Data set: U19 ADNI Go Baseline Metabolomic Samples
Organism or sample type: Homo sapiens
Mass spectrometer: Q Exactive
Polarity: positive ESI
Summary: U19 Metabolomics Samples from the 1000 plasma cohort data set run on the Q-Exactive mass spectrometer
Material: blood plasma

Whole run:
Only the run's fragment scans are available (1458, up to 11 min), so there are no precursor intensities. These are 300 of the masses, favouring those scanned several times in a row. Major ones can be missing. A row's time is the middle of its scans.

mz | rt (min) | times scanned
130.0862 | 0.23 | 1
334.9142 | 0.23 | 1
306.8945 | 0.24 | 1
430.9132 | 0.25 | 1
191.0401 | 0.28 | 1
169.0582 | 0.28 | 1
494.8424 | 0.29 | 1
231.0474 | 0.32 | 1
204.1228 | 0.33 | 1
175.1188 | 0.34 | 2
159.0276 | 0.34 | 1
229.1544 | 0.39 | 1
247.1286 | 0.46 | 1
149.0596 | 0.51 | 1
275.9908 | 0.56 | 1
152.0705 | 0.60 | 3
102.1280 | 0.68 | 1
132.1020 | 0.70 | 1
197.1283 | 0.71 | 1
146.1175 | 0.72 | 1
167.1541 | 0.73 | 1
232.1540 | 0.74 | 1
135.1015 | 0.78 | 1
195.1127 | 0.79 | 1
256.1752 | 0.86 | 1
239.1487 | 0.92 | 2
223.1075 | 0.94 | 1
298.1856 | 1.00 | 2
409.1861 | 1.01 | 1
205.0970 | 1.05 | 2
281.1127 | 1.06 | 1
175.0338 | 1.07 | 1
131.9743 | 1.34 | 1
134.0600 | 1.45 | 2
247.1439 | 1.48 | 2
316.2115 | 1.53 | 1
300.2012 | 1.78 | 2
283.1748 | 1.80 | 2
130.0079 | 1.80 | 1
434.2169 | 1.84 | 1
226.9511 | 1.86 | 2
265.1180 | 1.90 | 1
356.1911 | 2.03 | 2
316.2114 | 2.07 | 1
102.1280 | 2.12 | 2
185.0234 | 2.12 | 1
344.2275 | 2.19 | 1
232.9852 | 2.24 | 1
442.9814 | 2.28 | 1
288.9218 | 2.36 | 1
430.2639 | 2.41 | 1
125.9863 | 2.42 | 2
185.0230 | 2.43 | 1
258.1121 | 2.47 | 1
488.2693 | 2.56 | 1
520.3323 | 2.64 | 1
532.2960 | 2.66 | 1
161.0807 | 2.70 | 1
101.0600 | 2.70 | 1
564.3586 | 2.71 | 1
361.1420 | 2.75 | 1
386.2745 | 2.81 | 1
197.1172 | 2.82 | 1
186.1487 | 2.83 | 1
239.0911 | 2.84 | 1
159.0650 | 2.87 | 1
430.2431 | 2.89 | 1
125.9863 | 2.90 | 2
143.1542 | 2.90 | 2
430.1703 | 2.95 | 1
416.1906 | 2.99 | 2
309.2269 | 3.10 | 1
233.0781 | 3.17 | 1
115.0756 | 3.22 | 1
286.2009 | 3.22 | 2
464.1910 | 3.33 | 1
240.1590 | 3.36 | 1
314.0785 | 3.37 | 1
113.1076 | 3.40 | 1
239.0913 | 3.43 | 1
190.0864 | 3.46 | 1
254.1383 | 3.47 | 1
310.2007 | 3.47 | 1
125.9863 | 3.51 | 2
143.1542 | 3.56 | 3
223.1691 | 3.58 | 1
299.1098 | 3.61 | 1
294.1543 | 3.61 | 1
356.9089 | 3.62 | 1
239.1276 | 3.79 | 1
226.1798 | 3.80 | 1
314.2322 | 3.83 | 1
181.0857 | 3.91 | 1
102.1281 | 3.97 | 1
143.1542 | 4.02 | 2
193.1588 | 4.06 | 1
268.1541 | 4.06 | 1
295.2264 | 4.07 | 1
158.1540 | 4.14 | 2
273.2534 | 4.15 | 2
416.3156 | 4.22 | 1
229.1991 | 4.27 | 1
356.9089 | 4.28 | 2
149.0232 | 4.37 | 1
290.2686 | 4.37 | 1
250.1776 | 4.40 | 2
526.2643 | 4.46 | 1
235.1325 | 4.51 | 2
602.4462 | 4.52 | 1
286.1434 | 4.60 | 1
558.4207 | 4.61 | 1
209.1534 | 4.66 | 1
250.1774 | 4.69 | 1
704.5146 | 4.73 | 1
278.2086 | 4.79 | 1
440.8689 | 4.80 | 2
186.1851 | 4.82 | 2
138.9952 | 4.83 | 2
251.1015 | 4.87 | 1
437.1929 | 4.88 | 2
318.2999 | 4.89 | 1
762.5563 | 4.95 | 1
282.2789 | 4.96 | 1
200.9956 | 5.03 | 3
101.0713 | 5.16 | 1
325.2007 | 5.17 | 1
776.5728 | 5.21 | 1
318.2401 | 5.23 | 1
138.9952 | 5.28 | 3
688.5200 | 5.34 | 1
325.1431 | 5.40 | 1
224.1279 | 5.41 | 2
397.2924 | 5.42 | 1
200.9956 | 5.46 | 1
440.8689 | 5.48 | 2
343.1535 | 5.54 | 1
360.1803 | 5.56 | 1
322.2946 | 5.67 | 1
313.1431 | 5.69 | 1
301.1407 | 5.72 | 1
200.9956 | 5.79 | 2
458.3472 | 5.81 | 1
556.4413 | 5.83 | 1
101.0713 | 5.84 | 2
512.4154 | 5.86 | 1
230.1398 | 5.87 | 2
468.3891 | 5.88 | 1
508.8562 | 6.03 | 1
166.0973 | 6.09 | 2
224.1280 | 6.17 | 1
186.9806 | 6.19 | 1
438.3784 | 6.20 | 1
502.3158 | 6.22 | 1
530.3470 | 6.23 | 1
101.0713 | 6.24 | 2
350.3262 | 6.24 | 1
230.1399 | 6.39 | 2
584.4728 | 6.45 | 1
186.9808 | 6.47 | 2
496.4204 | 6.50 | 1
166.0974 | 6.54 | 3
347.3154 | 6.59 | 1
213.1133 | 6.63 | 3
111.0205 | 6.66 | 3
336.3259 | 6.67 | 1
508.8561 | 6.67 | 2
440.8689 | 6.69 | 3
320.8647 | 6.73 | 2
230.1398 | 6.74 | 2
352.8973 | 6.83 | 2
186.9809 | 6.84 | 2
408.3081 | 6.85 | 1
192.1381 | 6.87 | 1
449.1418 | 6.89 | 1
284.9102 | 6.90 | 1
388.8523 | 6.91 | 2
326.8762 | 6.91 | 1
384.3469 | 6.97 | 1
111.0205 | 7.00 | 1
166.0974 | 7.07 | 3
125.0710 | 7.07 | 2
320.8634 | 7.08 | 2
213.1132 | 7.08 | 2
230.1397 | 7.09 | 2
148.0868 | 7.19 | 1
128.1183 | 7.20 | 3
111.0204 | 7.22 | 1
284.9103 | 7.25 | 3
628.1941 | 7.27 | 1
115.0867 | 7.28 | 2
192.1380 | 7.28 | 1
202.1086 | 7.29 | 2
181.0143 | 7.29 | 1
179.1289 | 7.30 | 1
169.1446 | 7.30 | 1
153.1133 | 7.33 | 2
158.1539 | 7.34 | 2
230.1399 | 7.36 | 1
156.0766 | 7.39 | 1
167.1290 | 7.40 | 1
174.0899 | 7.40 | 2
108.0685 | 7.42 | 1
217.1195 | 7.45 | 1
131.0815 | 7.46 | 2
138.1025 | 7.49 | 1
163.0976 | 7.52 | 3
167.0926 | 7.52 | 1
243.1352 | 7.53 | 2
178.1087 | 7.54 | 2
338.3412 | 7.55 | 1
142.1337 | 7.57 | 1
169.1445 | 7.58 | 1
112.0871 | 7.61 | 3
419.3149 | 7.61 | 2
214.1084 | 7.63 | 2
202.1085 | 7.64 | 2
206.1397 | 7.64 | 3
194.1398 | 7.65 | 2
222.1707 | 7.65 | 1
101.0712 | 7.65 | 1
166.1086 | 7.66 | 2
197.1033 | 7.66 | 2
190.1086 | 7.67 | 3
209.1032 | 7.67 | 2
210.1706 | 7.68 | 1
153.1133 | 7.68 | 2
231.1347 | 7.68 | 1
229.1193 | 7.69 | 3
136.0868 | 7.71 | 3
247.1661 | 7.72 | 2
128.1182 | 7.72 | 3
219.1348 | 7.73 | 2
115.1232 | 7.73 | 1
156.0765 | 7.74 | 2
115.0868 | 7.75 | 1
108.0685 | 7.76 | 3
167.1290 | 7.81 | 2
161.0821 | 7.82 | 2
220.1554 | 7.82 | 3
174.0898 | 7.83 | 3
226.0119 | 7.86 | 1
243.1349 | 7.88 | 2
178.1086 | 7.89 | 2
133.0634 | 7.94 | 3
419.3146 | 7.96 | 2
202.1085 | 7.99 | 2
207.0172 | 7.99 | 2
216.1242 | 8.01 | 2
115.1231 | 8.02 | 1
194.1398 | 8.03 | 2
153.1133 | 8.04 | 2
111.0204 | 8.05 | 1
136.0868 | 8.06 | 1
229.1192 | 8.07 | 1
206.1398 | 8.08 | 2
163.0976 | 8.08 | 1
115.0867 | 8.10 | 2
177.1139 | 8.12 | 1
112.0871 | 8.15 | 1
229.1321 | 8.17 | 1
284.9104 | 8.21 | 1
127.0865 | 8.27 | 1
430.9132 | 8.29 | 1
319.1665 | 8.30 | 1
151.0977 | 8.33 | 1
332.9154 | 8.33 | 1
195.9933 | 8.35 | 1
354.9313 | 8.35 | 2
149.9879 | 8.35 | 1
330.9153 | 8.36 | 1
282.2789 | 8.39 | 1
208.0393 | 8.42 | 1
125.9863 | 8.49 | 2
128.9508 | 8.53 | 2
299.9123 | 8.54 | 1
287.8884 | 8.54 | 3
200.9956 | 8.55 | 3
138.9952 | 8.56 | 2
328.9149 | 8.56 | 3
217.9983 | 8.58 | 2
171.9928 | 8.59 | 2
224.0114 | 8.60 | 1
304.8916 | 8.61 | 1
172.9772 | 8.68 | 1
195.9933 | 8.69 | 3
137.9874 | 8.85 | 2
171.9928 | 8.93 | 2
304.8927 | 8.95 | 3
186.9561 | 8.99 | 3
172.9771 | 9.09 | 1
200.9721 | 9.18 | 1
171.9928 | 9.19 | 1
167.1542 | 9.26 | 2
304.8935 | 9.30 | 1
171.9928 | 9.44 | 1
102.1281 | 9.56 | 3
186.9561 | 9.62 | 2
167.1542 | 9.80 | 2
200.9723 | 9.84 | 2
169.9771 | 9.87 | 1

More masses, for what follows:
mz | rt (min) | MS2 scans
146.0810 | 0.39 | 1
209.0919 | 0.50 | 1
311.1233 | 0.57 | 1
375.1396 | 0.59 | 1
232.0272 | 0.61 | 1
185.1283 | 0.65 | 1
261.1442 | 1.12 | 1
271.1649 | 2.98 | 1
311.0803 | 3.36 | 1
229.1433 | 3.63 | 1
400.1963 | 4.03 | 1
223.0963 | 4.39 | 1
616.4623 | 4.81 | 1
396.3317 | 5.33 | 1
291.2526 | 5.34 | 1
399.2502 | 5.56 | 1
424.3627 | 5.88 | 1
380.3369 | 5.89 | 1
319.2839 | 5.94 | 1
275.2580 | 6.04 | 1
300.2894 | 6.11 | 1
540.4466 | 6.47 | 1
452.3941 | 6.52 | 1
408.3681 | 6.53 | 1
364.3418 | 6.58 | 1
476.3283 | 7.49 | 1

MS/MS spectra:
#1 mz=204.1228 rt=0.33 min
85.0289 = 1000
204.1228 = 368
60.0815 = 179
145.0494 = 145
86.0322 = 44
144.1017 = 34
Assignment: C9H18NO4, seen as [M]+. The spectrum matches Acetylcarnitine, CC(=O)OC(CC(=O)O)C[N+](C)(C)C (MSI level 2). Regioisomers cannot be ruled out by MS2. Belongs to Fatty Acyls.
Peaks: 60.0815 C3H10N+ protonated trimethylamine; 85.0289 C4H5O2+ acylcarnitine marker; 144.1017 C7H14NO2+; 145.0494 C6H9O4+ (*CC(CC(=O)O)OC(C)=O); 204.1228 C9H18NO4+ (precursor)

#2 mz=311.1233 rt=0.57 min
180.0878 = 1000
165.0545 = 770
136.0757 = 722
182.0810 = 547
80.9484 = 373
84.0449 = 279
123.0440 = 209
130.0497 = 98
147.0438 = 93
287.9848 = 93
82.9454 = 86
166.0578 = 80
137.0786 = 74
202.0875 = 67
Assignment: C14H18N2O6, seen as [M+H]+; assigned to Glutamyltyrosine, NC(CCC(=O)NC(Cc1ccc(O)cc1)C(=O)O)C(=O)O. Class: Carboxylic acids and derivatives.
Candidates for C14H18N2O6 [M+H]+, with the chance of each: Glutamyltyrosine, NC(CCC(=O)NC(Cc1ccc(O)cc1)C(=O)O)C(=O)O (0.91); none of these (0.09)
Peaks: 84.0449 C4H6NO+; 123.0440 C7H7O2+; 130.0497 C5H8NO3+ (*C(=O)CCC(N)C(=O)O); 136.0757 C8H10NO+ tyrosine immonium; 147.0438 C9H7O2+; 165.0545 C9H9O3+ (*C(Cc1ccc(O)cc1)C(=O)O); 182.0810 C9H12NO3+ (*NC(Cc1ccc(O)cc1)C(=O)O)

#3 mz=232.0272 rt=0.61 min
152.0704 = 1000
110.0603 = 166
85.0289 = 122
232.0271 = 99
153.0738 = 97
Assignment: C8H9NO5S, seen as [M+H]+; assigned to Paracetamol sulfate, CC(=O)Nc1ccc(OS(=O)(=O)O)cc1. Class: Organic sulfuric acids and derivatives.
Candidates for C8H9NO5S [M+H]+, with the chance of each: Paracetamol sulfate, CC(=O)Nc1ccc(OS(=O)(=O)O)cc1 (0.91); none of these (0.09)
Peaks: 85.0289 C4H5O2+; 110.0603 C6H8NO+; 152.0704 C8H10NO2+ (*Oc1ccc(NC(C)=O)cc1); 232.0271 C8H10NO5S+ (precursor)

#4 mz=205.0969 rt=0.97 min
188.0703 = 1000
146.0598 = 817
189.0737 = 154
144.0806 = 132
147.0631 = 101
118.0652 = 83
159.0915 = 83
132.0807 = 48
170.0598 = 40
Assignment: [M+H]+, C11H12N2O2, NC(Cc1c[nH]c2ccccc12)C(=O)O, Tryptophan [level 2] Alternative with the same formula: O=C(O)CNCc1c[nH]c2ccccc12.
Peaks: 118.0652 C8H8N+; 132.0807 C9H10N+; 144.0806 C10H10N+; 146.0598 C9H8NO+; 159.0915 C10H11N2+; 170.0598 C11H8NO+; 188.0703 C11H10NO2+

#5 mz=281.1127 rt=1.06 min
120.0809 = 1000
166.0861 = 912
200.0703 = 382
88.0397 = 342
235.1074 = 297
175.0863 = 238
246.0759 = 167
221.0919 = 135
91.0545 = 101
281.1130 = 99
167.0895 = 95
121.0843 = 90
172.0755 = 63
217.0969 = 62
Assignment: C13H16N2O5, seen as [M+H]+. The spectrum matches Asp-Phe, NC(CC(=O)O)C(=O)NC(Cc1ccccc1)C(=O)O (MSI level 2). Class: Carboxylic acids and derivatives.
Peaks: 88.0397 C3H6NO2+; 91.0545 C7H7+ benzyl/tropylium; 120.0809 C8H10N+ phenylalanine immonium; 166.0861 C9H12NO2+ (*NC(Cc1ccccc1)C(=O)O); 172.0755 C11H10NO+; 175.0863 C10H11N2O+; 200.0703 C12H10NO2+; 217.0969 C12H13N2O2+; 221.0919 C11H13N2O3+ (*C(N)C(=O)NC(Cc1ccccc1)C(=O)O); 235.1074 C12H15N2O3+; 246.0759 C13H12NO4+; 281.1130 C13H17N2O5+ (precursor)

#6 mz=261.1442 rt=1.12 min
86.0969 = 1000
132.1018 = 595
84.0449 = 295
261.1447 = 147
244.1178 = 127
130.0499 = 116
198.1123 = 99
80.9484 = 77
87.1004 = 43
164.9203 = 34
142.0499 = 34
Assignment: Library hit: gamma-Glutamylleucine; C11H20N2O5; [M+H]+; CC(C)CC(NC(=O)CCC(N)C(=O)O)C(=O)O. Stereochemistry is not determined. Class: Organic acids and derivatives > Carboxylic acids and derivatives.
Peaks: 84.0449 C4H6NO+; 86.0969 C5H12N+; 130.0499 C5H8NO3+; 132.1018 C6H14NO2+; 142.0499 C6H8NO3+; 198.1123 C10H16NO3+; 244.1178 C11H18NO5+; 261.1447 C11H21N2O5+ (precursor)

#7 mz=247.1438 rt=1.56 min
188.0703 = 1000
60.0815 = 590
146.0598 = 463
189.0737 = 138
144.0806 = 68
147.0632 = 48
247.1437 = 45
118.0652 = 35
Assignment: Level 2: Hypaphorine | C14H18N2O2 | [M+H]+ | C[N+](C)(C)C(Cc1c[nH]c2ccccc12)C(=O)[O-].
Peaks: 60.0815 C3H10N+ protonated trimethylamine; 118.0652 C8H8N+ (*c1c[nH]c2ccccc12); 144.0806 C10H10N+; 146.0598 C9H8NO+; 188.0703 C11H10NO2+; 247.1437 C14H19N2O2+ (precursor)

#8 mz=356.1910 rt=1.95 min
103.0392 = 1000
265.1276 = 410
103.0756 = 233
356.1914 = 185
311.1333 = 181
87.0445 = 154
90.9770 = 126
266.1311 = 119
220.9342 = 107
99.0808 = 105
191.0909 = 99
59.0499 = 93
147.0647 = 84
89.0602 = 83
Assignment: [M+NH4]+ of C14H26O9; best candidate, uncertain: CCOC(=O)COCCOCCOCCOCCOCC(=O)O. Class: Carboxylic acids and derivatives.
Candidates for C14H26O9 [M+NH4]+, with the chance of each: CCOC(=O)COCCOCCOCCOCCOCC(=O)O (0.67); none of these (0.33)
Peaks: 59.0499 C3H7O+; 87.0445 C4H7O2+; 89.0602 C4H9O2+; 99.0808 C6H11O+; 103.0392 C4H7O3+; 103.0756 C5H11O2+; 147.0647 C6H11O4+; 191.0909 C8H15O5+; 265.1276 C11H21O7+; 311.1333 C12H23O9+; 356.1914 C14H30NO9+ (precursor)

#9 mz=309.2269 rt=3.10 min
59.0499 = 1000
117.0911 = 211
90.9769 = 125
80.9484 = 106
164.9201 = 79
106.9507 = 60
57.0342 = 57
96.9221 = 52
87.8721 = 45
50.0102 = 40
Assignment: [M+H]+ of C15H32O6; best candidate, uncertain: PPG (5), CC(O)COC(C)COC(C)COC(C)COC(C)CO. This scan alone may not settle the call.
Candidates for C15H32O6 [M+H]+, with the chance of each: PPG (5), CC(O)COC(C)COC(C)COC(C)COC(C)CO (0.53); CC(O)COC(C)COCC(C)OCC(C)OCC(C)O (0.06); none of these (0.41)
Peaks: 57.0342 C3H5O+; 59.0499 C3H7O+; 117.0911 C6H13O2+

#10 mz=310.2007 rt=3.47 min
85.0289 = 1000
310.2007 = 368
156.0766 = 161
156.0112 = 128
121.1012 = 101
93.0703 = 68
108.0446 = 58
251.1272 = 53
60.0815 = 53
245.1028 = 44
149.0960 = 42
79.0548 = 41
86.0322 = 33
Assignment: Lipid: CAR 10:3 (C17H27NO4, [M+H]+).
Peaks: 60.0815 C3H10N+; 79.0548 C6H7+; 85.0289 C4H5O2+; 93.0703 C7H9+; 108.0446 C6H6NO+; 121.1012 C9H13+; 149.0960 C10H13O+; 251.1272 C14H19O4+; 310.2007 C17H28NO4+ (precursor)

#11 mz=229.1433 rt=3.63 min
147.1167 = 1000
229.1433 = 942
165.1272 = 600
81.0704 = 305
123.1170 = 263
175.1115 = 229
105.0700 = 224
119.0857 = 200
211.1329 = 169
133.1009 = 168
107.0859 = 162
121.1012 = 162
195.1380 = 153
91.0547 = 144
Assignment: Tentative: FA 12:2;O2 (C12H20O4, [M+H]+).
Peaks: 81.0704 C6H9+; 91.0547 C7H7+; 105.0700 C8H9+; 107.0859 C8H11+; 119.0857 C9H11+; 121.1012 C9H13+; 123.1170 C9H15+; 133.1009 C10H13+; 147.1167 C11H15+; 165.1272 C11H17O+; 175.1115 C12H15O+; 229.1433 C12H21O4+ (precursor)

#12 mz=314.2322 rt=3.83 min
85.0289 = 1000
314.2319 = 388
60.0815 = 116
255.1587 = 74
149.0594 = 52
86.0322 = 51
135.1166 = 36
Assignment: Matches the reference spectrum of CAR 10:1: C17H32NO4, ion [M]+.
Peaks: 60.0815 C3H10N+; 85.0289 C4H5O2+; 135.1166 C10H15+; 255.1587 C14H23O4+; 314.2319 C17H32NO4+ (precursor)

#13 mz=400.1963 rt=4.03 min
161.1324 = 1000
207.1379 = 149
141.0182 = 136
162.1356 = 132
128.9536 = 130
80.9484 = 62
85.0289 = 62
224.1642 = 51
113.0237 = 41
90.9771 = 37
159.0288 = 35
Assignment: [M+NH4]+ of C19H26O8; a weak lead is CC(C)Cc1ccc(C(C)C(=O)OC2OC(C(=O)O)C(O)C(O)C2O)cc1 or something close to it.
Peaks: 85.0289 C4H5O2+; 113.0237 C5H5O3+; 141.0182 C6H5O4+; 161.1324 C12H17+; 207.1379 C13H19O2+; 224.1642 C13H22NO2+

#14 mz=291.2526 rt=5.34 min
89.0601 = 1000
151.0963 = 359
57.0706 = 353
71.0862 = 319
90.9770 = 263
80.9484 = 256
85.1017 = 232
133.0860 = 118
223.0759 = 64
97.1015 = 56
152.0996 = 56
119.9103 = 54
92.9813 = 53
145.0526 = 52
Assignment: Likely 2-[2-(2-decoxyethoxy)ethoxy]ethanol, CCCCCCCCCCOCCOCCOCCO or a close isomer (C16H34O4, [M+H]+). Class: Organooxygen compounds.
Peaks: 57.0706 C4H9+; 71.0862 C5H11+; 85.1017 C6H13+; 97.1015 C7H13+; 151.0963 C6H15O4+

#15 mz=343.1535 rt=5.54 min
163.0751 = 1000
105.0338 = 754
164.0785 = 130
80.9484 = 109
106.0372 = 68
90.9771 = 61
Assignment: [M+H]+ of C20H22O5; best candidate, uncertain: Di(propylene glycol) dibenzoate, CC(COCC(C)OC(=O)c1ccccc1)OC(=O)c1ccccc1. Class: Benzene and substituted derivatives.
Candidates for C20H22O5 [M+H]+, with the chance of each: Di(propylene glycol) dibenzoate, CC(COCC(C)OC(=O)c1ccccc1)OC(=O)c1ccccc1 (0.61); 2-(2-benzoyloxypropoxy)propyl benzoate, CC(COC(=O)c1ccccc1)OCC(C)OC(=O)c1ccccc1 (0.11); 3-(3-benzoyloxypropoxy)propyl benzoate, O=C(OCCCOCCCOC(=O)c1ccccc1)c1ccccc1 (0.10); 2-(1-benzoyloxypropan-2-yloxy)propyl benzoate, CC(COC(=O)c1ccccc1)OC(C)COC(=O)c1ccccc1 (0.09); none of these (0.09)
Peaks: 105.0338 C7H5O+; 163.0751 C10H11O2+

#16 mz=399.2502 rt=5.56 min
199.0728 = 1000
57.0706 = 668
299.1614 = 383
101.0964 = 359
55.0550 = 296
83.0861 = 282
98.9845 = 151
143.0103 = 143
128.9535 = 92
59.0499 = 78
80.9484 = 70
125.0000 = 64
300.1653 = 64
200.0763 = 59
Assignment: C18H39O7P, seen as [M+H]+; assigned to Tri(butoxyethyl)phosphate, CCCCOCCOP(=O)(OCCOCCCC)OCCOCCCC. Class: Organic phosphoric acids and derivatives.
Candidates for C18H39O7P [M+H]+, with the chance of each: Tri(butoxyethyl)phosphate, CCCCOCCOP(=O)(OCCOCCCC)OCCOCCCC (0.96); none of these (0.04)
Peaks: 55.0550 C4H7+; 57.0706 C4H9+ (*CCCC); 59.0499 C3H7O+; 83.0861 C6H11+; 98.9845 H4O4P+; 101.0964 C6H13O+ (*CCOCCCC); 125.0000 C2H6O4P+; 143.0103 C2H8O5P+; 199.0728 C6H16O5P+; 299.1614 C12H28O6P+ (*OP(=O)(OCCOCCCC)OCCOCCCC)

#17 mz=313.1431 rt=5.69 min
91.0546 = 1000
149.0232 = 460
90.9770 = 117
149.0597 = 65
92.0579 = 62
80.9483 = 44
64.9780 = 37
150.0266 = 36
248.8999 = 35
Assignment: [M+H]+ of C19H20O4: Benzyl butyl phthalate, CCCCOC(=O)c1ccccc1C(=O)OCc1ccccc1, or an isomer much like it. Class: Benzene and substituted derivatives.
Peaks: 91.0546 C7H7+; 149.0232 C8H5O3+; 149.0597 C9H9O2+

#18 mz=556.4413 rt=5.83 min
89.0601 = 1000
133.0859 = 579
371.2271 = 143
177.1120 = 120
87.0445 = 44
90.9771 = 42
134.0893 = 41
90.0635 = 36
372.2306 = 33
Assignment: Likely Octaethylene glycol monododecyl ether, CCCCCCCCCCCCOCCOCCOCCOCCOCCOCCOCCOCCO or a close isomer (C28H58O9, [M+NH4]+).
Peaks: 87.0445 C4H7O2+; 89.0601 C4H9O2+; 133.0859 C6H13O3+; 177.1120 C8H17O4+; 371.2271 C16H35O9+

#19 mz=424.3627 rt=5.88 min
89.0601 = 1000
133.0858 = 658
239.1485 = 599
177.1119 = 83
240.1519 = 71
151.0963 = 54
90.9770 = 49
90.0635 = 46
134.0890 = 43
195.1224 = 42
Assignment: Likely Laureth-5, CCCCCCCCCCCCOCCOCCOCCOCCOCCO or a close isomer (C22H46O6, [M+NH4]+).
Candidates for C22H46O6 [M+NH4]+, with the chance of each: Laureth-5, CCCCCCCCCCCCOCCOCCOCCOCCOCCO (0.49); CCCCCCCCCCC(C)OCCOCCOCCOCCOCCO (0.17); CCCCCCCCCC(CC)OCCOCCOCCOCCOCCO (0.09); CCCCCCCC(CCCC)OCCOCCOCCOCCOCCO (0.04); none of these (0.21)
Peaks: 151.0963 C6H15O4+; 195.1224 C8H19O5+; 239.1485 C10H23O6+

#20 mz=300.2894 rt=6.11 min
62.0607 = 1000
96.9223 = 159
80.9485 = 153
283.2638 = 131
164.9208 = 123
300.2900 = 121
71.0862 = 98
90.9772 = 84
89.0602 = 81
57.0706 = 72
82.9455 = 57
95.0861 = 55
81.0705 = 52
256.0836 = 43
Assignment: Level 3: NAE 16:0 | C18H37NO2 | [M+H]+.
Peaks: 57.0706 C4H9+; 62.0607 C2H8NO+; 71.0862 C5H11+; 81.0705 C6H9+; 95.0861 C7H11+; 283.2638 C18H35O2+; 300.2900 C18H38NO2+ (precursor)

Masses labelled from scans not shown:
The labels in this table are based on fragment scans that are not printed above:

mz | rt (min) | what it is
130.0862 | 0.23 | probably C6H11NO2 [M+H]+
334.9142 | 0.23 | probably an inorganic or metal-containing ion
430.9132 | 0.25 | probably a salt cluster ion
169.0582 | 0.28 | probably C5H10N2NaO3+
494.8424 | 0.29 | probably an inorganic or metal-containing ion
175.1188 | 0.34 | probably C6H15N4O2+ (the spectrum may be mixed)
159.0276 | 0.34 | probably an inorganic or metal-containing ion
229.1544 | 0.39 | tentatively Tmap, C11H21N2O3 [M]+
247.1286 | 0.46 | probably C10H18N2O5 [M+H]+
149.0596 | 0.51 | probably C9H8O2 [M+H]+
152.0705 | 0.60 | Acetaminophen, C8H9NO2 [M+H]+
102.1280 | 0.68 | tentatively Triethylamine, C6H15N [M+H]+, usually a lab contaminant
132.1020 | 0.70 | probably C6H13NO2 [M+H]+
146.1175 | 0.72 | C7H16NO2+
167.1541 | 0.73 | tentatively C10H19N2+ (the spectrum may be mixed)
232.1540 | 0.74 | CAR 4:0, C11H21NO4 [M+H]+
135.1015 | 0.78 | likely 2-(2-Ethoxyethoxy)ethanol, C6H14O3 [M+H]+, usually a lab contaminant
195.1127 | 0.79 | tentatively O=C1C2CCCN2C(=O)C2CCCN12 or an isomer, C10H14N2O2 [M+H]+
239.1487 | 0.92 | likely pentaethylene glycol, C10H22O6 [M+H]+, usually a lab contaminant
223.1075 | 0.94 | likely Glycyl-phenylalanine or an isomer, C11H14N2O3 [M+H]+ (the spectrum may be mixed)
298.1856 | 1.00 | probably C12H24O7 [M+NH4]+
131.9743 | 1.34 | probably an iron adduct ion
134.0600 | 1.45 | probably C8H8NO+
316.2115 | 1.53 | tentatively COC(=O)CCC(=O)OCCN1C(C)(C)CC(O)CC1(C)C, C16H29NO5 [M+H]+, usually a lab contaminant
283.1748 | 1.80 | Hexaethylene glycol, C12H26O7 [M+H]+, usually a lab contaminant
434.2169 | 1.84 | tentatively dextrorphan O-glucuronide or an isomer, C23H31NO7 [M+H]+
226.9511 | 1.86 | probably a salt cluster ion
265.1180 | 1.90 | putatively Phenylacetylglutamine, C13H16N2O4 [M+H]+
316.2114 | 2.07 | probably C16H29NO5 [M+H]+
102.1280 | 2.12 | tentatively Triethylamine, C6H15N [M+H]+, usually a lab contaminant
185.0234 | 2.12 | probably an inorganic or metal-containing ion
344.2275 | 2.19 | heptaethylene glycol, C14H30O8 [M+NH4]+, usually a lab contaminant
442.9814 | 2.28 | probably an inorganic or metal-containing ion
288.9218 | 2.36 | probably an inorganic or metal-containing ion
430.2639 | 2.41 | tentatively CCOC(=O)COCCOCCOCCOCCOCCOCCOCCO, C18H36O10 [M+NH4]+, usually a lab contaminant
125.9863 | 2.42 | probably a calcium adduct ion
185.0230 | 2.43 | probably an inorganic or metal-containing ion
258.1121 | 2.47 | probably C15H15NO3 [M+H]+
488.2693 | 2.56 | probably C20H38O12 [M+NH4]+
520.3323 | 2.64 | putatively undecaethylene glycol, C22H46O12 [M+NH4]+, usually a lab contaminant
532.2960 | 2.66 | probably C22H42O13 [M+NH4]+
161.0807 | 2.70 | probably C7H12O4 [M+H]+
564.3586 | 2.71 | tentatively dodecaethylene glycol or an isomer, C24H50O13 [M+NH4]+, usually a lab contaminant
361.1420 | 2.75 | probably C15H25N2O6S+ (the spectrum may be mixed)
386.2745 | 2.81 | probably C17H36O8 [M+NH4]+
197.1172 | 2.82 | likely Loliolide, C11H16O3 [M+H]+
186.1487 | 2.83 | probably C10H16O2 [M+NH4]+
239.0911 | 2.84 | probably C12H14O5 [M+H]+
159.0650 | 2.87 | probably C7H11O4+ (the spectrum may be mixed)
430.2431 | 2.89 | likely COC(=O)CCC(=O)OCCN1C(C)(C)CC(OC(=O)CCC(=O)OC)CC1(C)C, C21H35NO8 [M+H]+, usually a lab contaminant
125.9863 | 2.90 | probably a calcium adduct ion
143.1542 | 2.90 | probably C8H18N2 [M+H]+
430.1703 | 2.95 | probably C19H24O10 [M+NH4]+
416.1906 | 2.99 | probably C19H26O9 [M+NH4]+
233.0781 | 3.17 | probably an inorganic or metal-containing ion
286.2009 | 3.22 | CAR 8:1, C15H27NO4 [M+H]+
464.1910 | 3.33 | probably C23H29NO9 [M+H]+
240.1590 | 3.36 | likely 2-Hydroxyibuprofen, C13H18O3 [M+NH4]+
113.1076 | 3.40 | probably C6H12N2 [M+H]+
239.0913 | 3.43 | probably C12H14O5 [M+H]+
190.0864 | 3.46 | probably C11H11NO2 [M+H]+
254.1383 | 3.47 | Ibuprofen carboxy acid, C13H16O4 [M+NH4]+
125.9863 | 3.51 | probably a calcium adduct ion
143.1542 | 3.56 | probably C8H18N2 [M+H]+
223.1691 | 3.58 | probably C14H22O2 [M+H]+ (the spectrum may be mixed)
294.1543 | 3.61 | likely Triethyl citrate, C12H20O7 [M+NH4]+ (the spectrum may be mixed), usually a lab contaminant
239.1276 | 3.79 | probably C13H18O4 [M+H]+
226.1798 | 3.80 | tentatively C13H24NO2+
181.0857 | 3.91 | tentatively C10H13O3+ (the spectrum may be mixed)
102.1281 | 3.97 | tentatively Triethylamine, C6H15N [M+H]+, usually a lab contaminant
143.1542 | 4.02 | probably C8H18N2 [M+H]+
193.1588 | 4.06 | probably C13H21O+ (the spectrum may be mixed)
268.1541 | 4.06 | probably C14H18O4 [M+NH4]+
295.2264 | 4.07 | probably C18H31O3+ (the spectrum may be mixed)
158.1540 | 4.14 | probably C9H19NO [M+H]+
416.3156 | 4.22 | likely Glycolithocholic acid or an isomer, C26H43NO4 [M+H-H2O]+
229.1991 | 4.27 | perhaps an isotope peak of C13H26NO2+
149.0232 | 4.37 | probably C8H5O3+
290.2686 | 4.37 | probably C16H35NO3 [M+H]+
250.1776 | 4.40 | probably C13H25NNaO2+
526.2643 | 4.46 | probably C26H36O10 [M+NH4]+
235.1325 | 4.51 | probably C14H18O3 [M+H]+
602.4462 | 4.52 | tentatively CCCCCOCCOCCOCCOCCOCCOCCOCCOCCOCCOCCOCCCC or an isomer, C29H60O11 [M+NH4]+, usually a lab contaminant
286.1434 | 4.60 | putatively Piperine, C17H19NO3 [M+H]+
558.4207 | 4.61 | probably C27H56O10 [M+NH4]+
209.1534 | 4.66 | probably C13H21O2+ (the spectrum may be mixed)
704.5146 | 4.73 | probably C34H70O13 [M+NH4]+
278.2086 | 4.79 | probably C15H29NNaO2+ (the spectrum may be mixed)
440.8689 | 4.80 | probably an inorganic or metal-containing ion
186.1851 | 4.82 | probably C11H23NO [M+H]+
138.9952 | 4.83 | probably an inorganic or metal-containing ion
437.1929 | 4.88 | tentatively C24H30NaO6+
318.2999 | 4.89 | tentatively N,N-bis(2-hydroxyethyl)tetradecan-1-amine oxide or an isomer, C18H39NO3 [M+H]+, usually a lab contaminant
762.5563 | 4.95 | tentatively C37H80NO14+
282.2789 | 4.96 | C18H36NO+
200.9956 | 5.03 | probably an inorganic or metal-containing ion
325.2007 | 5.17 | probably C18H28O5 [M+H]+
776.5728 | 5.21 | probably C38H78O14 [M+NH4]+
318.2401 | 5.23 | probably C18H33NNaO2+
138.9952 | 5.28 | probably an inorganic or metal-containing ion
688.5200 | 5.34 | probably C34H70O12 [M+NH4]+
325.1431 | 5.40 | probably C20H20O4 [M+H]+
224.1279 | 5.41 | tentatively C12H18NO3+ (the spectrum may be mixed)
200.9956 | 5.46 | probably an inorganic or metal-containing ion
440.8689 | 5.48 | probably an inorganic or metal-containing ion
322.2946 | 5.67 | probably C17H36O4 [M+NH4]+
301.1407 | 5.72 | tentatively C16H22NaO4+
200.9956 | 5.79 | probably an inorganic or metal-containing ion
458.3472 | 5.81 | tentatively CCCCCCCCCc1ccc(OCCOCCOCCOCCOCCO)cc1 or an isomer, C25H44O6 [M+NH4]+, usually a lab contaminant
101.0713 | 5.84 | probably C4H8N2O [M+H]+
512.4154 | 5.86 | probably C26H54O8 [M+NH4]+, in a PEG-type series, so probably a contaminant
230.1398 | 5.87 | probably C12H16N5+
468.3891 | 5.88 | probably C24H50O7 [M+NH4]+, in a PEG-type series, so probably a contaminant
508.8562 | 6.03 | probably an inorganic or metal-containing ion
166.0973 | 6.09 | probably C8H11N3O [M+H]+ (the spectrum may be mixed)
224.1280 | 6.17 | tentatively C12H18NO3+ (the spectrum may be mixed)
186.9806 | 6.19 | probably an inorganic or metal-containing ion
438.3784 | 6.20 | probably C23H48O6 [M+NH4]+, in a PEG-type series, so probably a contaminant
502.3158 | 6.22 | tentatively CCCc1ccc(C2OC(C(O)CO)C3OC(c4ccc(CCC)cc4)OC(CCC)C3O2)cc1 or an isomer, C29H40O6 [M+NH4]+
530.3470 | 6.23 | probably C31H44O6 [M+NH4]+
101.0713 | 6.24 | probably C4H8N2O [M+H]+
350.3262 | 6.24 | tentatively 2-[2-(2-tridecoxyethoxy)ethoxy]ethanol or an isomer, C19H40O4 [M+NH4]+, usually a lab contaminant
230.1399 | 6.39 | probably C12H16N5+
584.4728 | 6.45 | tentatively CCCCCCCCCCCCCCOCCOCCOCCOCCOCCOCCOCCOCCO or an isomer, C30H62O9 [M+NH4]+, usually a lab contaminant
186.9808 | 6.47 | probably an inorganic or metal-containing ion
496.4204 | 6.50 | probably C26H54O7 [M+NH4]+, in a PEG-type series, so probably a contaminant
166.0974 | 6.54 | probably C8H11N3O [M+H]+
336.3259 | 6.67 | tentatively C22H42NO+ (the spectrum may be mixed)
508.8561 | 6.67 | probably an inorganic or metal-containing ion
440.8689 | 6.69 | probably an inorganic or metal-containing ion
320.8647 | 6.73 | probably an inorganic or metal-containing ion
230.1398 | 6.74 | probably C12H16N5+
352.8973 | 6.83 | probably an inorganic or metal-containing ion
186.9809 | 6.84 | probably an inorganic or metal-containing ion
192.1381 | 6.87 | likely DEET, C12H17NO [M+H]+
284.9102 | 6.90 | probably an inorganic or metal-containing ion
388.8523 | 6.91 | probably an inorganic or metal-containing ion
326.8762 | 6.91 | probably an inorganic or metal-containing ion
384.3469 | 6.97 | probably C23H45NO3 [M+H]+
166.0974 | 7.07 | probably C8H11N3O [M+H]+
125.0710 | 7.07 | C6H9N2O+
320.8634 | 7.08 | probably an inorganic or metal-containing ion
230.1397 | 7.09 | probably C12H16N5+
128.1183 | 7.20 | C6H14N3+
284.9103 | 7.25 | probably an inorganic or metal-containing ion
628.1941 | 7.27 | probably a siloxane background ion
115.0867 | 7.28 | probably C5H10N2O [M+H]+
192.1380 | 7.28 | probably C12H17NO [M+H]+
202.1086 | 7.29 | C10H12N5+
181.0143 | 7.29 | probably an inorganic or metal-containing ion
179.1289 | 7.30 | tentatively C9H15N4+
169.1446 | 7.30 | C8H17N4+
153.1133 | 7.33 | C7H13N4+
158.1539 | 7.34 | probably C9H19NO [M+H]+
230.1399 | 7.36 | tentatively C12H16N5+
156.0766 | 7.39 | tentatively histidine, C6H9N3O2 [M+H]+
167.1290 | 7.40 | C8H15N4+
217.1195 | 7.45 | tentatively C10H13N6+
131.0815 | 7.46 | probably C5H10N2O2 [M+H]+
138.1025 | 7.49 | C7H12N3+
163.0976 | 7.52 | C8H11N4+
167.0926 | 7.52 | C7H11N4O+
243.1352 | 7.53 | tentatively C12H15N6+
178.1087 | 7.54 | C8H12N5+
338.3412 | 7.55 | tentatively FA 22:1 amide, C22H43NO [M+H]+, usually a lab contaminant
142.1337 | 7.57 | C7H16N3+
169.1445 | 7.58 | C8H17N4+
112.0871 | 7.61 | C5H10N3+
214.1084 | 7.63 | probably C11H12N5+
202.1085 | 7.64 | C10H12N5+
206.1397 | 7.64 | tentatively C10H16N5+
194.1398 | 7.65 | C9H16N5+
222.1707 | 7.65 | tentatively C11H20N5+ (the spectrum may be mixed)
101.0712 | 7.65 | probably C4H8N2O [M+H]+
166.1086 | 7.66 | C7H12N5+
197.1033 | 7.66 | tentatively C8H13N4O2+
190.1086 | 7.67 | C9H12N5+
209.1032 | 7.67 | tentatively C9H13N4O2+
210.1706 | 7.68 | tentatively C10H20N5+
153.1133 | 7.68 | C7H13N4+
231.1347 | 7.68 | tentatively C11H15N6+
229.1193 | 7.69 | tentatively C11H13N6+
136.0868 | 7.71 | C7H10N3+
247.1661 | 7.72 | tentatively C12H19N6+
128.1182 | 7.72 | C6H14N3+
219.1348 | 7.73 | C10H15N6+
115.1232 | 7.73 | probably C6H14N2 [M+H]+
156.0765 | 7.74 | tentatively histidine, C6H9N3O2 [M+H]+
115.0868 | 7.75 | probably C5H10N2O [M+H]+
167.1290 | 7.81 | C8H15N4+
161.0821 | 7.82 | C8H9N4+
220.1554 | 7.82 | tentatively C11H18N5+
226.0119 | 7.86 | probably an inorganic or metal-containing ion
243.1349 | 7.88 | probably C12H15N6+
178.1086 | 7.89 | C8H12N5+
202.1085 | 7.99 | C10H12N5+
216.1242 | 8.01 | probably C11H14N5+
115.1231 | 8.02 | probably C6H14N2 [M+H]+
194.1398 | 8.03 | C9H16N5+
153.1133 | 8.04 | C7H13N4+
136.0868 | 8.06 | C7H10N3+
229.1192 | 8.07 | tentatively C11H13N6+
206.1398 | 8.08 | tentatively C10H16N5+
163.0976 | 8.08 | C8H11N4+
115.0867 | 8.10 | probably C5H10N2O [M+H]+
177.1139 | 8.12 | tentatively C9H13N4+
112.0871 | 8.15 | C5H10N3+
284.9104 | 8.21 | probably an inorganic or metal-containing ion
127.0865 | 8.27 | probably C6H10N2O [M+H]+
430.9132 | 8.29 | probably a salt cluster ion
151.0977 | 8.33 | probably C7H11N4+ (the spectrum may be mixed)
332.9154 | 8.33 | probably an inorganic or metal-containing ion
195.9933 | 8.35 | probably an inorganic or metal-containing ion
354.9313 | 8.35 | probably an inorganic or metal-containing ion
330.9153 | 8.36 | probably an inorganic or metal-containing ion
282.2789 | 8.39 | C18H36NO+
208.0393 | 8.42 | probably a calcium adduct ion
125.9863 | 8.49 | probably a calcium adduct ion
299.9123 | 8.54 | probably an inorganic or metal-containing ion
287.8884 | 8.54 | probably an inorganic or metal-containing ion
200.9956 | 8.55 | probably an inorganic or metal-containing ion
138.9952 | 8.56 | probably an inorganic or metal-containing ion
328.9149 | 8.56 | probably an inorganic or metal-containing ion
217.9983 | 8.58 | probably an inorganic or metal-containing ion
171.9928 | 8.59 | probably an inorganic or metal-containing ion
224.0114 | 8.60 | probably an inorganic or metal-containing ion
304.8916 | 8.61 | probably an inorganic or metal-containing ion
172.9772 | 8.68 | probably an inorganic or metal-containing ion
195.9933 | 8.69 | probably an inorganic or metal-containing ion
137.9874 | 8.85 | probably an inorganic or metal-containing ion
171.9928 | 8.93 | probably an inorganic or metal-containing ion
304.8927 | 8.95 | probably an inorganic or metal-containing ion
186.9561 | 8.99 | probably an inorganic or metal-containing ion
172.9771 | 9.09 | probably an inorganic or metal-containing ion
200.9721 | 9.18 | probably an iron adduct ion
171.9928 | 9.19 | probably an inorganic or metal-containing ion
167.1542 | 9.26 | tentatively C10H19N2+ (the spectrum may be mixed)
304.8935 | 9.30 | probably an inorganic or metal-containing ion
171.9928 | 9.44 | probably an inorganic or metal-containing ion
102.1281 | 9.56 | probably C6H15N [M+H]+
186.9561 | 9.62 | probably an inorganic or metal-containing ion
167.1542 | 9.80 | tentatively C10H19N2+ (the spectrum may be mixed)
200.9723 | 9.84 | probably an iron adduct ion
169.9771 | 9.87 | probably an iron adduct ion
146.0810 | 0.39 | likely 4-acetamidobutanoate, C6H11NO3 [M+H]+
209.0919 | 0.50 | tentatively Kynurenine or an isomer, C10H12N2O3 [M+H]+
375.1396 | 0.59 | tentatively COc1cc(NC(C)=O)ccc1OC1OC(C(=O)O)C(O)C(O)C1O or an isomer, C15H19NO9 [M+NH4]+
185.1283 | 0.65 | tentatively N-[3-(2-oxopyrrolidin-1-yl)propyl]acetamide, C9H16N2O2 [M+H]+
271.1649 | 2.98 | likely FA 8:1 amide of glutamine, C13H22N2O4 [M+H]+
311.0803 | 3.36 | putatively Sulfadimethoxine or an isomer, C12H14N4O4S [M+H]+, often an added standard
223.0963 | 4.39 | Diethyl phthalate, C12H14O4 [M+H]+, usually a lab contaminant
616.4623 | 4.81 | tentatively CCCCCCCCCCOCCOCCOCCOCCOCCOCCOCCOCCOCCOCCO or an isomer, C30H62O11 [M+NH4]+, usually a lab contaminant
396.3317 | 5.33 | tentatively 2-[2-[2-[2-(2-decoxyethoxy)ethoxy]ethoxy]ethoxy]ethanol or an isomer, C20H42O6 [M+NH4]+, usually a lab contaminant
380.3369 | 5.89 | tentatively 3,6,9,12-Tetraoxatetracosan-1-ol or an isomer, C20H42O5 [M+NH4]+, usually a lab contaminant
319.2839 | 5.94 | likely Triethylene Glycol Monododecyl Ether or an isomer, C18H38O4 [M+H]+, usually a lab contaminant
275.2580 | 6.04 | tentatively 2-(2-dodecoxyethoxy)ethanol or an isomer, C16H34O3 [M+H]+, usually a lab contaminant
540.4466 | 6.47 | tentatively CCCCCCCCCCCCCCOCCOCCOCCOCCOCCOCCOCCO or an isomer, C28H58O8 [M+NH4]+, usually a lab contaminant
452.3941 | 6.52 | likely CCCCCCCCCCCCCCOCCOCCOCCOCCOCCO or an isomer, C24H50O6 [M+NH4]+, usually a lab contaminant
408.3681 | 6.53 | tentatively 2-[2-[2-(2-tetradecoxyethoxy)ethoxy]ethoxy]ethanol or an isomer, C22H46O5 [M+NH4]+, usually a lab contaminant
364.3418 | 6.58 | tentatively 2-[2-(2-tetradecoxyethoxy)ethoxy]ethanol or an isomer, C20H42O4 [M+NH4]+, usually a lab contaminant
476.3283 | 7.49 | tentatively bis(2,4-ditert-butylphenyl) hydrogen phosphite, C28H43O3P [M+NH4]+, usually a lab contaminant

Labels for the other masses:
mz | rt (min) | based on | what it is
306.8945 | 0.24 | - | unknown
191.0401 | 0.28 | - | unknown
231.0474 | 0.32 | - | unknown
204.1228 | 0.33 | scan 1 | putatively Acetylcarnitine, C9H18NO4 [M]+
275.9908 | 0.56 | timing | probably [M+2Na-H]+ of the molecule that gives 232.0272 (Paracetamol sulfate)
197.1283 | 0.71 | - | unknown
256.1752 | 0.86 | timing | probably [M+NH4]+ of the molecule that gives 239.1487 (likely pentaethylene glycol), usually a lab contaminant
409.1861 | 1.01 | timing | probably [2M+H]+ of the molecule that gives 205.0970 (putatively Tryptophan or an isomer)
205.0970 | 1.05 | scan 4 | putatively Tryptophan or an isomer, C11H12N2O2 [M+H]+
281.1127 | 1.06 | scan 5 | putatively Asp-Phe, C13H16N2O5 [M+H]+
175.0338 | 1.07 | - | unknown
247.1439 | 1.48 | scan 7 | putatively Hypaphorine, C14H18N2O2 [M+H]+
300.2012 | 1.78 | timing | probably [M+NH4]+ of the molecule that gives 283.1748 (Hexaethylene glycol), usually a lab contaminant
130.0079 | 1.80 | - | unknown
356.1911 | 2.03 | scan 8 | tentatively CCOC(=O)COCCOCCOCCOCCOCC(=O)O, C14H26O9 [M+NH4]+, usually a lab contaminant
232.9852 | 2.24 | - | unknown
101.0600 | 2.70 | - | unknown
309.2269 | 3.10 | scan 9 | tentatively PPG (5), C15H32O6 [M+H]+, usually a lab contaminant
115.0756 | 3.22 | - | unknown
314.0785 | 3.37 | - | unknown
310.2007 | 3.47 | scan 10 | CAR 10:3, C17H27NO4 [M+H]+
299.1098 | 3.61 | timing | probably [M+Na]+ of the molecule that gives 294.1543 (likely Triethyl citrate), usually a lab contaminant
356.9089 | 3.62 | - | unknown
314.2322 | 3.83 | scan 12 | putatively CAR 10:1, C17H32NO4 [M]+
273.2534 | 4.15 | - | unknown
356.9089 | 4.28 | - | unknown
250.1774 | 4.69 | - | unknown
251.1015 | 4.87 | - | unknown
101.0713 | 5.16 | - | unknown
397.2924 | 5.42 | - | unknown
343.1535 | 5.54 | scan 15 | tentatively Di(propylene glycol) dibenzoate, C20H22O5 [M+H]+, usually a lab contaminant
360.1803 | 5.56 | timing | probably [M+NH4]+ of the molecule that gives 343.1535 (tentatively Di(propylene glycol) dibenzoate), usually a lab contaminant
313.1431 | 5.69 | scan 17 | Benzyl butyl phthalate or an isomer, C19H20O4 [M+H]+, usually a lab contaminant
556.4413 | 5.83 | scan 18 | likely Octaethylene glycol monododecyl ether or an isomer, C28H58O9 [M+NH4]+, usually a lab contaminant
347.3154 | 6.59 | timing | probably [M+H]+ of the molecule that gives 364.3418 (tentatively 2-[2-(2-tetradecoxyethoxy)ethoxy]ethanol or an isomer), usually a lab contaminant
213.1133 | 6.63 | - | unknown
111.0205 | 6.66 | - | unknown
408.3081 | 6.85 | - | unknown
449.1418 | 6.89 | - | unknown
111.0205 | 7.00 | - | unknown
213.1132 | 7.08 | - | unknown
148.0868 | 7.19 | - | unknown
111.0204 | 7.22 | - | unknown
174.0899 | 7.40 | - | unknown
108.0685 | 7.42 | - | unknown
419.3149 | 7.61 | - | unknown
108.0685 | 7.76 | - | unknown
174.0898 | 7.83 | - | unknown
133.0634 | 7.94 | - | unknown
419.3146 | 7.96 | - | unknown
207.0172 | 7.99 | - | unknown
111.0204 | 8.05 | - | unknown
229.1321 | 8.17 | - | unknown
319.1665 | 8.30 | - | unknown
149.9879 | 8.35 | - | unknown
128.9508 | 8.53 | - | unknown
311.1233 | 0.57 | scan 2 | Glutamyltyrosine, C14H18N2O6 [M+H]+
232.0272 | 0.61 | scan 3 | Paracetamol sulfate, C8H9NO5S [M+H]+
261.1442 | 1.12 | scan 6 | putatively gamma-Glutamylleucine or an isomer, C11H20N2O5 [M+H]+
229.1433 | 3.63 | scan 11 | tentatively FA 12:2;O2 or an isomer, C12H20O4 [M+H]+
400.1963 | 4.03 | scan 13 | tentatively CC(C)Cc1ccc(C(C)C(=O)OC2OC(C(=O)O)C(O)C(O)C2O)cc1 or an isomer, C19H26O8 [M+NH4]+
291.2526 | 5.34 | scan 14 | likely 2-[2-(2-decoxyethoxy)ethoxy]ethanol or an isomer, C16H34O4 [M+H]+, usually a lab contaminant
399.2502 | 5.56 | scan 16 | Tri(butoxyethyl)phosphate, C18H39O7P [M+H]+, usually a lab contaminant
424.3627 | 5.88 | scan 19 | likely Laureth-5 or an isomer, C22H46O6 [M+NH4]+, usually a lab contaminant
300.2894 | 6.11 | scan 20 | NAE 16:0, C18H37NO2 [M+H]+

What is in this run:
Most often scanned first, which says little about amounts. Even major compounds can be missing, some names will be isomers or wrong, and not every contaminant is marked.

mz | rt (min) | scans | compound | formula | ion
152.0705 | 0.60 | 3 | Acetaminophen | C8H9NO2 | [M+H]+
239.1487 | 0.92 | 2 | likely pentaethylene glycol, usually a lab contaminant | C10H22O6 | [M+H]+
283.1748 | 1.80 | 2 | Hexaethylene glycol, usually a lab contaminant | C12H26O7 | [M+H]+
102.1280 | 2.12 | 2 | tentatively Triethylamine, usually a lab contaminant | C6H15N | [M+H]+
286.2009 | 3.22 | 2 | CAR 8:1 | C15H27NO4 | [M+H]+
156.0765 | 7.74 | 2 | tentatively histidine | C6H9N3O2 | [M+H]+
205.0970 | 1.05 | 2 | putatively Tryptophan or an isomer | C11H12N2O2 | [M+H]+
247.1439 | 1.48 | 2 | putatively Hypaphorine | C14H18N2O2 | [M+H]+
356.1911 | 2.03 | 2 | tentatively CCOC(=O)COCCOCCOCCOCCOCC(=O)O, usually a lab contaminant | C14H26O9 | [M+NH4]+
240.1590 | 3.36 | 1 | likely 2-Hydroxyibuprofen | C13H18O3 | [M+NH4]+
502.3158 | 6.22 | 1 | tentatively CCCc1ccc(C2OC(C(O)CO)C3OC(c4ccc(CCC)cc4)OC(CCC)C3O2)cc1 or an isomer | C29H40O6 | [M+NH4]+
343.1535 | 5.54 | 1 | tentatively Di(propylene glycol) dibenzoate, usually a lab contaminant | C20H22O5 | [M+H]+
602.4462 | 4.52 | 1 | tentatively CCCCCOCCOCCOCCOCCOCCOCCOCCOCCOCCOCCOCCCC or an isomer, usually a lab contaminant | C29H60O11 | [M+NH4]+
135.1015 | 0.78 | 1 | likely 2-(2-Ethoxyethoxy)ethanol, usually a lab contaminant | C6H14O3 | [M+H]+
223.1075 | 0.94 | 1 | likely Glycyl-phenylalanine or an isomer (the spectrum may be mixed) | C11H14N2O3 | [M+H]+
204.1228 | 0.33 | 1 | putatively Acetylcarnitine | C9H18NO4 | [M]+
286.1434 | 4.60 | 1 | putatively Piperine | C17H19NO3 | [M+H]+
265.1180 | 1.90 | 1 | putatively Phenylacetylglutamine | C13H16N2O4 | [M+H]+
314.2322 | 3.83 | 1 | putatively CAR 10:1 | C17H32NO4 | [M]+
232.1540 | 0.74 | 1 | CAR 4:0 | C11H21NO4 | [M+H]+
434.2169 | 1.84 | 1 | tentatively dextrorphan O-glucuronide or an isomer | C23H31NO7 | [M+H]+
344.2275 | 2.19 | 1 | heptaethylene glycol, usually a lab contaminant | C14H30O8 | [M+NH4]+
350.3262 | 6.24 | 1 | tentatively 2-[2-(2-tridecoxyethoxy)ethoxy]ethanol or an isomer, usually a lab contaminant | C19H40O4 | [M+NH4]+
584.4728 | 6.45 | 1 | tentatively CCCCCCCCCCCCCCOCCOCCOCCOCCOCCOCCOCCOCCO or an isomer, usually a lab contaminant | C30H62O9 | [M+NH4]+
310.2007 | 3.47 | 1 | CAR 10:3 | C17H27NO4 | [M+H]+
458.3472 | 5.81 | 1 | tentatively CCCCCCCCCc1ccc(OCCOCCOCCOCCOCCO)cc1 or an isomer, usually a lab contaminant | C25H44O6 | [M+NH4]+
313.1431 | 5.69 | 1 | Benzyl butyl phthalate or an isomer, usually a lab contaminant | C19H20O4 | [M+H]+
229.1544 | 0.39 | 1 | tentatively Tmap | C11H21N2O3 | [M]+
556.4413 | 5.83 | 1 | likely Octaethylene glycol monododecyl ether or an isomer, usually a lab contaminant | C28H58O9 | [M+NH4]+
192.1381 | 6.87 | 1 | likely DEET | C12H17NO | [M+H]+
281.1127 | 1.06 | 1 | putatively Asp-Phe | C13H16N2O5 | [M+H]+
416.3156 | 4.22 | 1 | likely Glycolithocholic acid or an isomer | C26H43NO4 | [M+H-H2O]+
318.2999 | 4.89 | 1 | tentatively N,N-bis(2-hydroxyethyl)tetradecan-1-amine oxide or an isomer, usually a lab contaminant | C18H39NO3 | [M+H]+
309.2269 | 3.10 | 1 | tentatively PPG (5), usually a lab contaminant | C15H32O6 | [M+H]+
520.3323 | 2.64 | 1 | putatively undecaethylene glycol, usually a lab contaminant | C22H46O12 | [M+NH4]+
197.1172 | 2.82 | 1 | likely Loliolide | C11H16O3 | [M+H]+
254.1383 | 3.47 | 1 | Ibuprofen carboxy acid | C13H16O4 | [M+NH4]+
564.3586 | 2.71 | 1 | tentatively dodecaethylene glycol or an isomer, usually a lab contaminant | C24H50O13 | [M+NH4]+
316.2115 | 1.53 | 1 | tentatively COC(=O)CCC(=O)OCCN1C(C)(C)CC(O)CC1(C)C, usually a lab contaminant | C16H29NO5 | [M+H]+
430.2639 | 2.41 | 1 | tentatively CCOC(=O)COCCOCCOCCOCCOCCOCCOCCO, usually a lab contaminant | C18H36O10 | [M+NH4]+
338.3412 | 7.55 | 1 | tentatively FA 22:1 amide, usually a lab contaminant | C22H43NO | [M+H]+
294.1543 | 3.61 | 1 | likely Triethyl citrate (the spectrum may be mixed), usually a lab contaminant | C12H20O7 | [M+NH4]+
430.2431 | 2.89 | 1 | likely COC(=O)CCC(=O)OCCN1C(C)(C)CC(OC(=O)CCC(=O)OC)CC1(C)C, usually a lab contaminant | C21H35NO8 | [M+H]+
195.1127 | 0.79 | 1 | tentatively O=C1C2CCCN2C(=O)C2CCCN12 or an isomer | C10H14N2O2 | [M+H]+
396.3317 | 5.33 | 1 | tentatively 2-[2-[2-[2-(2-decoxyethoxy)ethoxy]ethoxy]ethoxy]ethanol or an isomer, usually a lab contaminant | C20H42O6 | [M+NH4]+
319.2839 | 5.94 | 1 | likely Triethylene Glycol Monododecyl Ether or an isomer, usually a lab contaminant | C18H38O4 | [M+H]+
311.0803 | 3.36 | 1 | putatively Sulfadimethoxine or an isomer, often an added standard | C12H14N4O4S | [M+H]+
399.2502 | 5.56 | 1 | Tri(butoxyethyl)phosphate, usually a lab contaminant | C18H39O7P | [M+H]+
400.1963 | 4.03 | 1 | tentatively CC(C)Cc1ccc(C(C)C(=O)OC2OC(C(=O)O)C(O)C(O)C2O)cc1 or an isomer | C19H26O8 | [M+NH4]+
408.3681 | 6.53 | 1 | tentatively 2-[2-[2-(2-tetradecoxyethoxy)ethoxy]ethoxy]ethanol or an isomer, usually a lab contaminant | C22H46O5 | [M+NH4]+
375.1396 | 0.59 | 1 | tentatively COc1cc(NC(C)=O)ccc1OC1OC(C(=O)O)C(O)C(O)C1O or an isomer | C15H19NO9 | [M+NH4]+
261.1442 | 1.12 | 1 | putatively gamma-Glutamylleucine or an isomer | C11H20N2O5 | [M+H]+
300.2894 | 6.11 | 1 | NAE 16:0 | C18H37NO2 | [M+H]+
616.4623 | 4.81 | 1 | tentatively CCCCCCCCCCOCCOCCOCCOCCOCCOCCOCCOCCOCCOCCO or an isomer, usually a lab contaminant | C30H62O11 | [M+NH4]+
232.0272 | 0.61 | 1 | Paracetamol sulfate | C8H9NO5S | [M+H]+
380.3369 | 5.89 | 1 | tentatively 3,6,9,12-Tetraoxatetracosan-1-ol or an isomer, usually a lab contaminant | C20H42O5 | [M+NH4]+
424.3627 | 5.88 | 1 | likely Laureth-5 or an isomer, usually a lab contaminant | C22H46O6 | [M+NH4]+
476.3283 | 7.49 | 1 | tentatively bis(2,4-ditert-butylphenyl) hydrogen phosphite, usually a lab contaminant | C28H43O3P | [M+NH4]+
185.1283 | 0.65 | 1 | tentatively N-[3-(2-oxopyrrolidin-1-yl)propyl]acetamide | C9H16N2O2 | [M+H]+
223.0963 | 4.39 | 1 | Diethyl phthalate, usually a lab contaminant | C12H14O4 | [M+H]+
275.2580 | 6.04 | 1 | tentatively 2-(2-dodecoxyethoxy)ethanol or an isomer, usually a lab contaminant | C16H34O3 | [M+H]+
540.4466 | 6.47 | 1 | tentatively CCCCCCCCCCCCCCOCCOCCOCCOCCOCCOCCOCCO or an isomer, usually a lab contaminant | C28H58O8 | [M+NH4]+
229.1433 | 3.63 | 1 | tentatively FA 12:2;O2 or an isomer | C12H20O4 | [M+H]+
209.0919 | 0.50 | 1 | tentatively Kynurenine or an isomer | C10H12N2O3 | [M+H]+
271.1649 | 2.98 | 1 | likely FA 8:1 amide of glutamine | C13H22N2O4 | [M+H]+
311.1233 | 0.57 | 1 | Glutamyltyrosine | C14H18N2O6 | [M+H]+
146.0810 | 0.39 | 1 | likely 4-acetamidobutanoate | C6H11NO3 | [M+H]+
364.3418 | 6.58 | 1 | tentatively 2-[2-(2-tetradecoxyethoxy)ethoxy]ethanol or an isomer, usually a lab contaminant | C20H42O4 | [M+NH4]+
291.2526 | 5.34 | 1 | likely 2-[2-(2-decoxyethoxy)ethoxy]ethanol or an isomer, usually a lab contaminant | C16H34O4 | [M+H]+
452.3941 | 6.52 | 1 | likely CCCCCCCCCCCCCCOCCOCCOCCOCCOCCO or an isomer, usually a lab contaminant | C24H50O6 | [M+NH4]+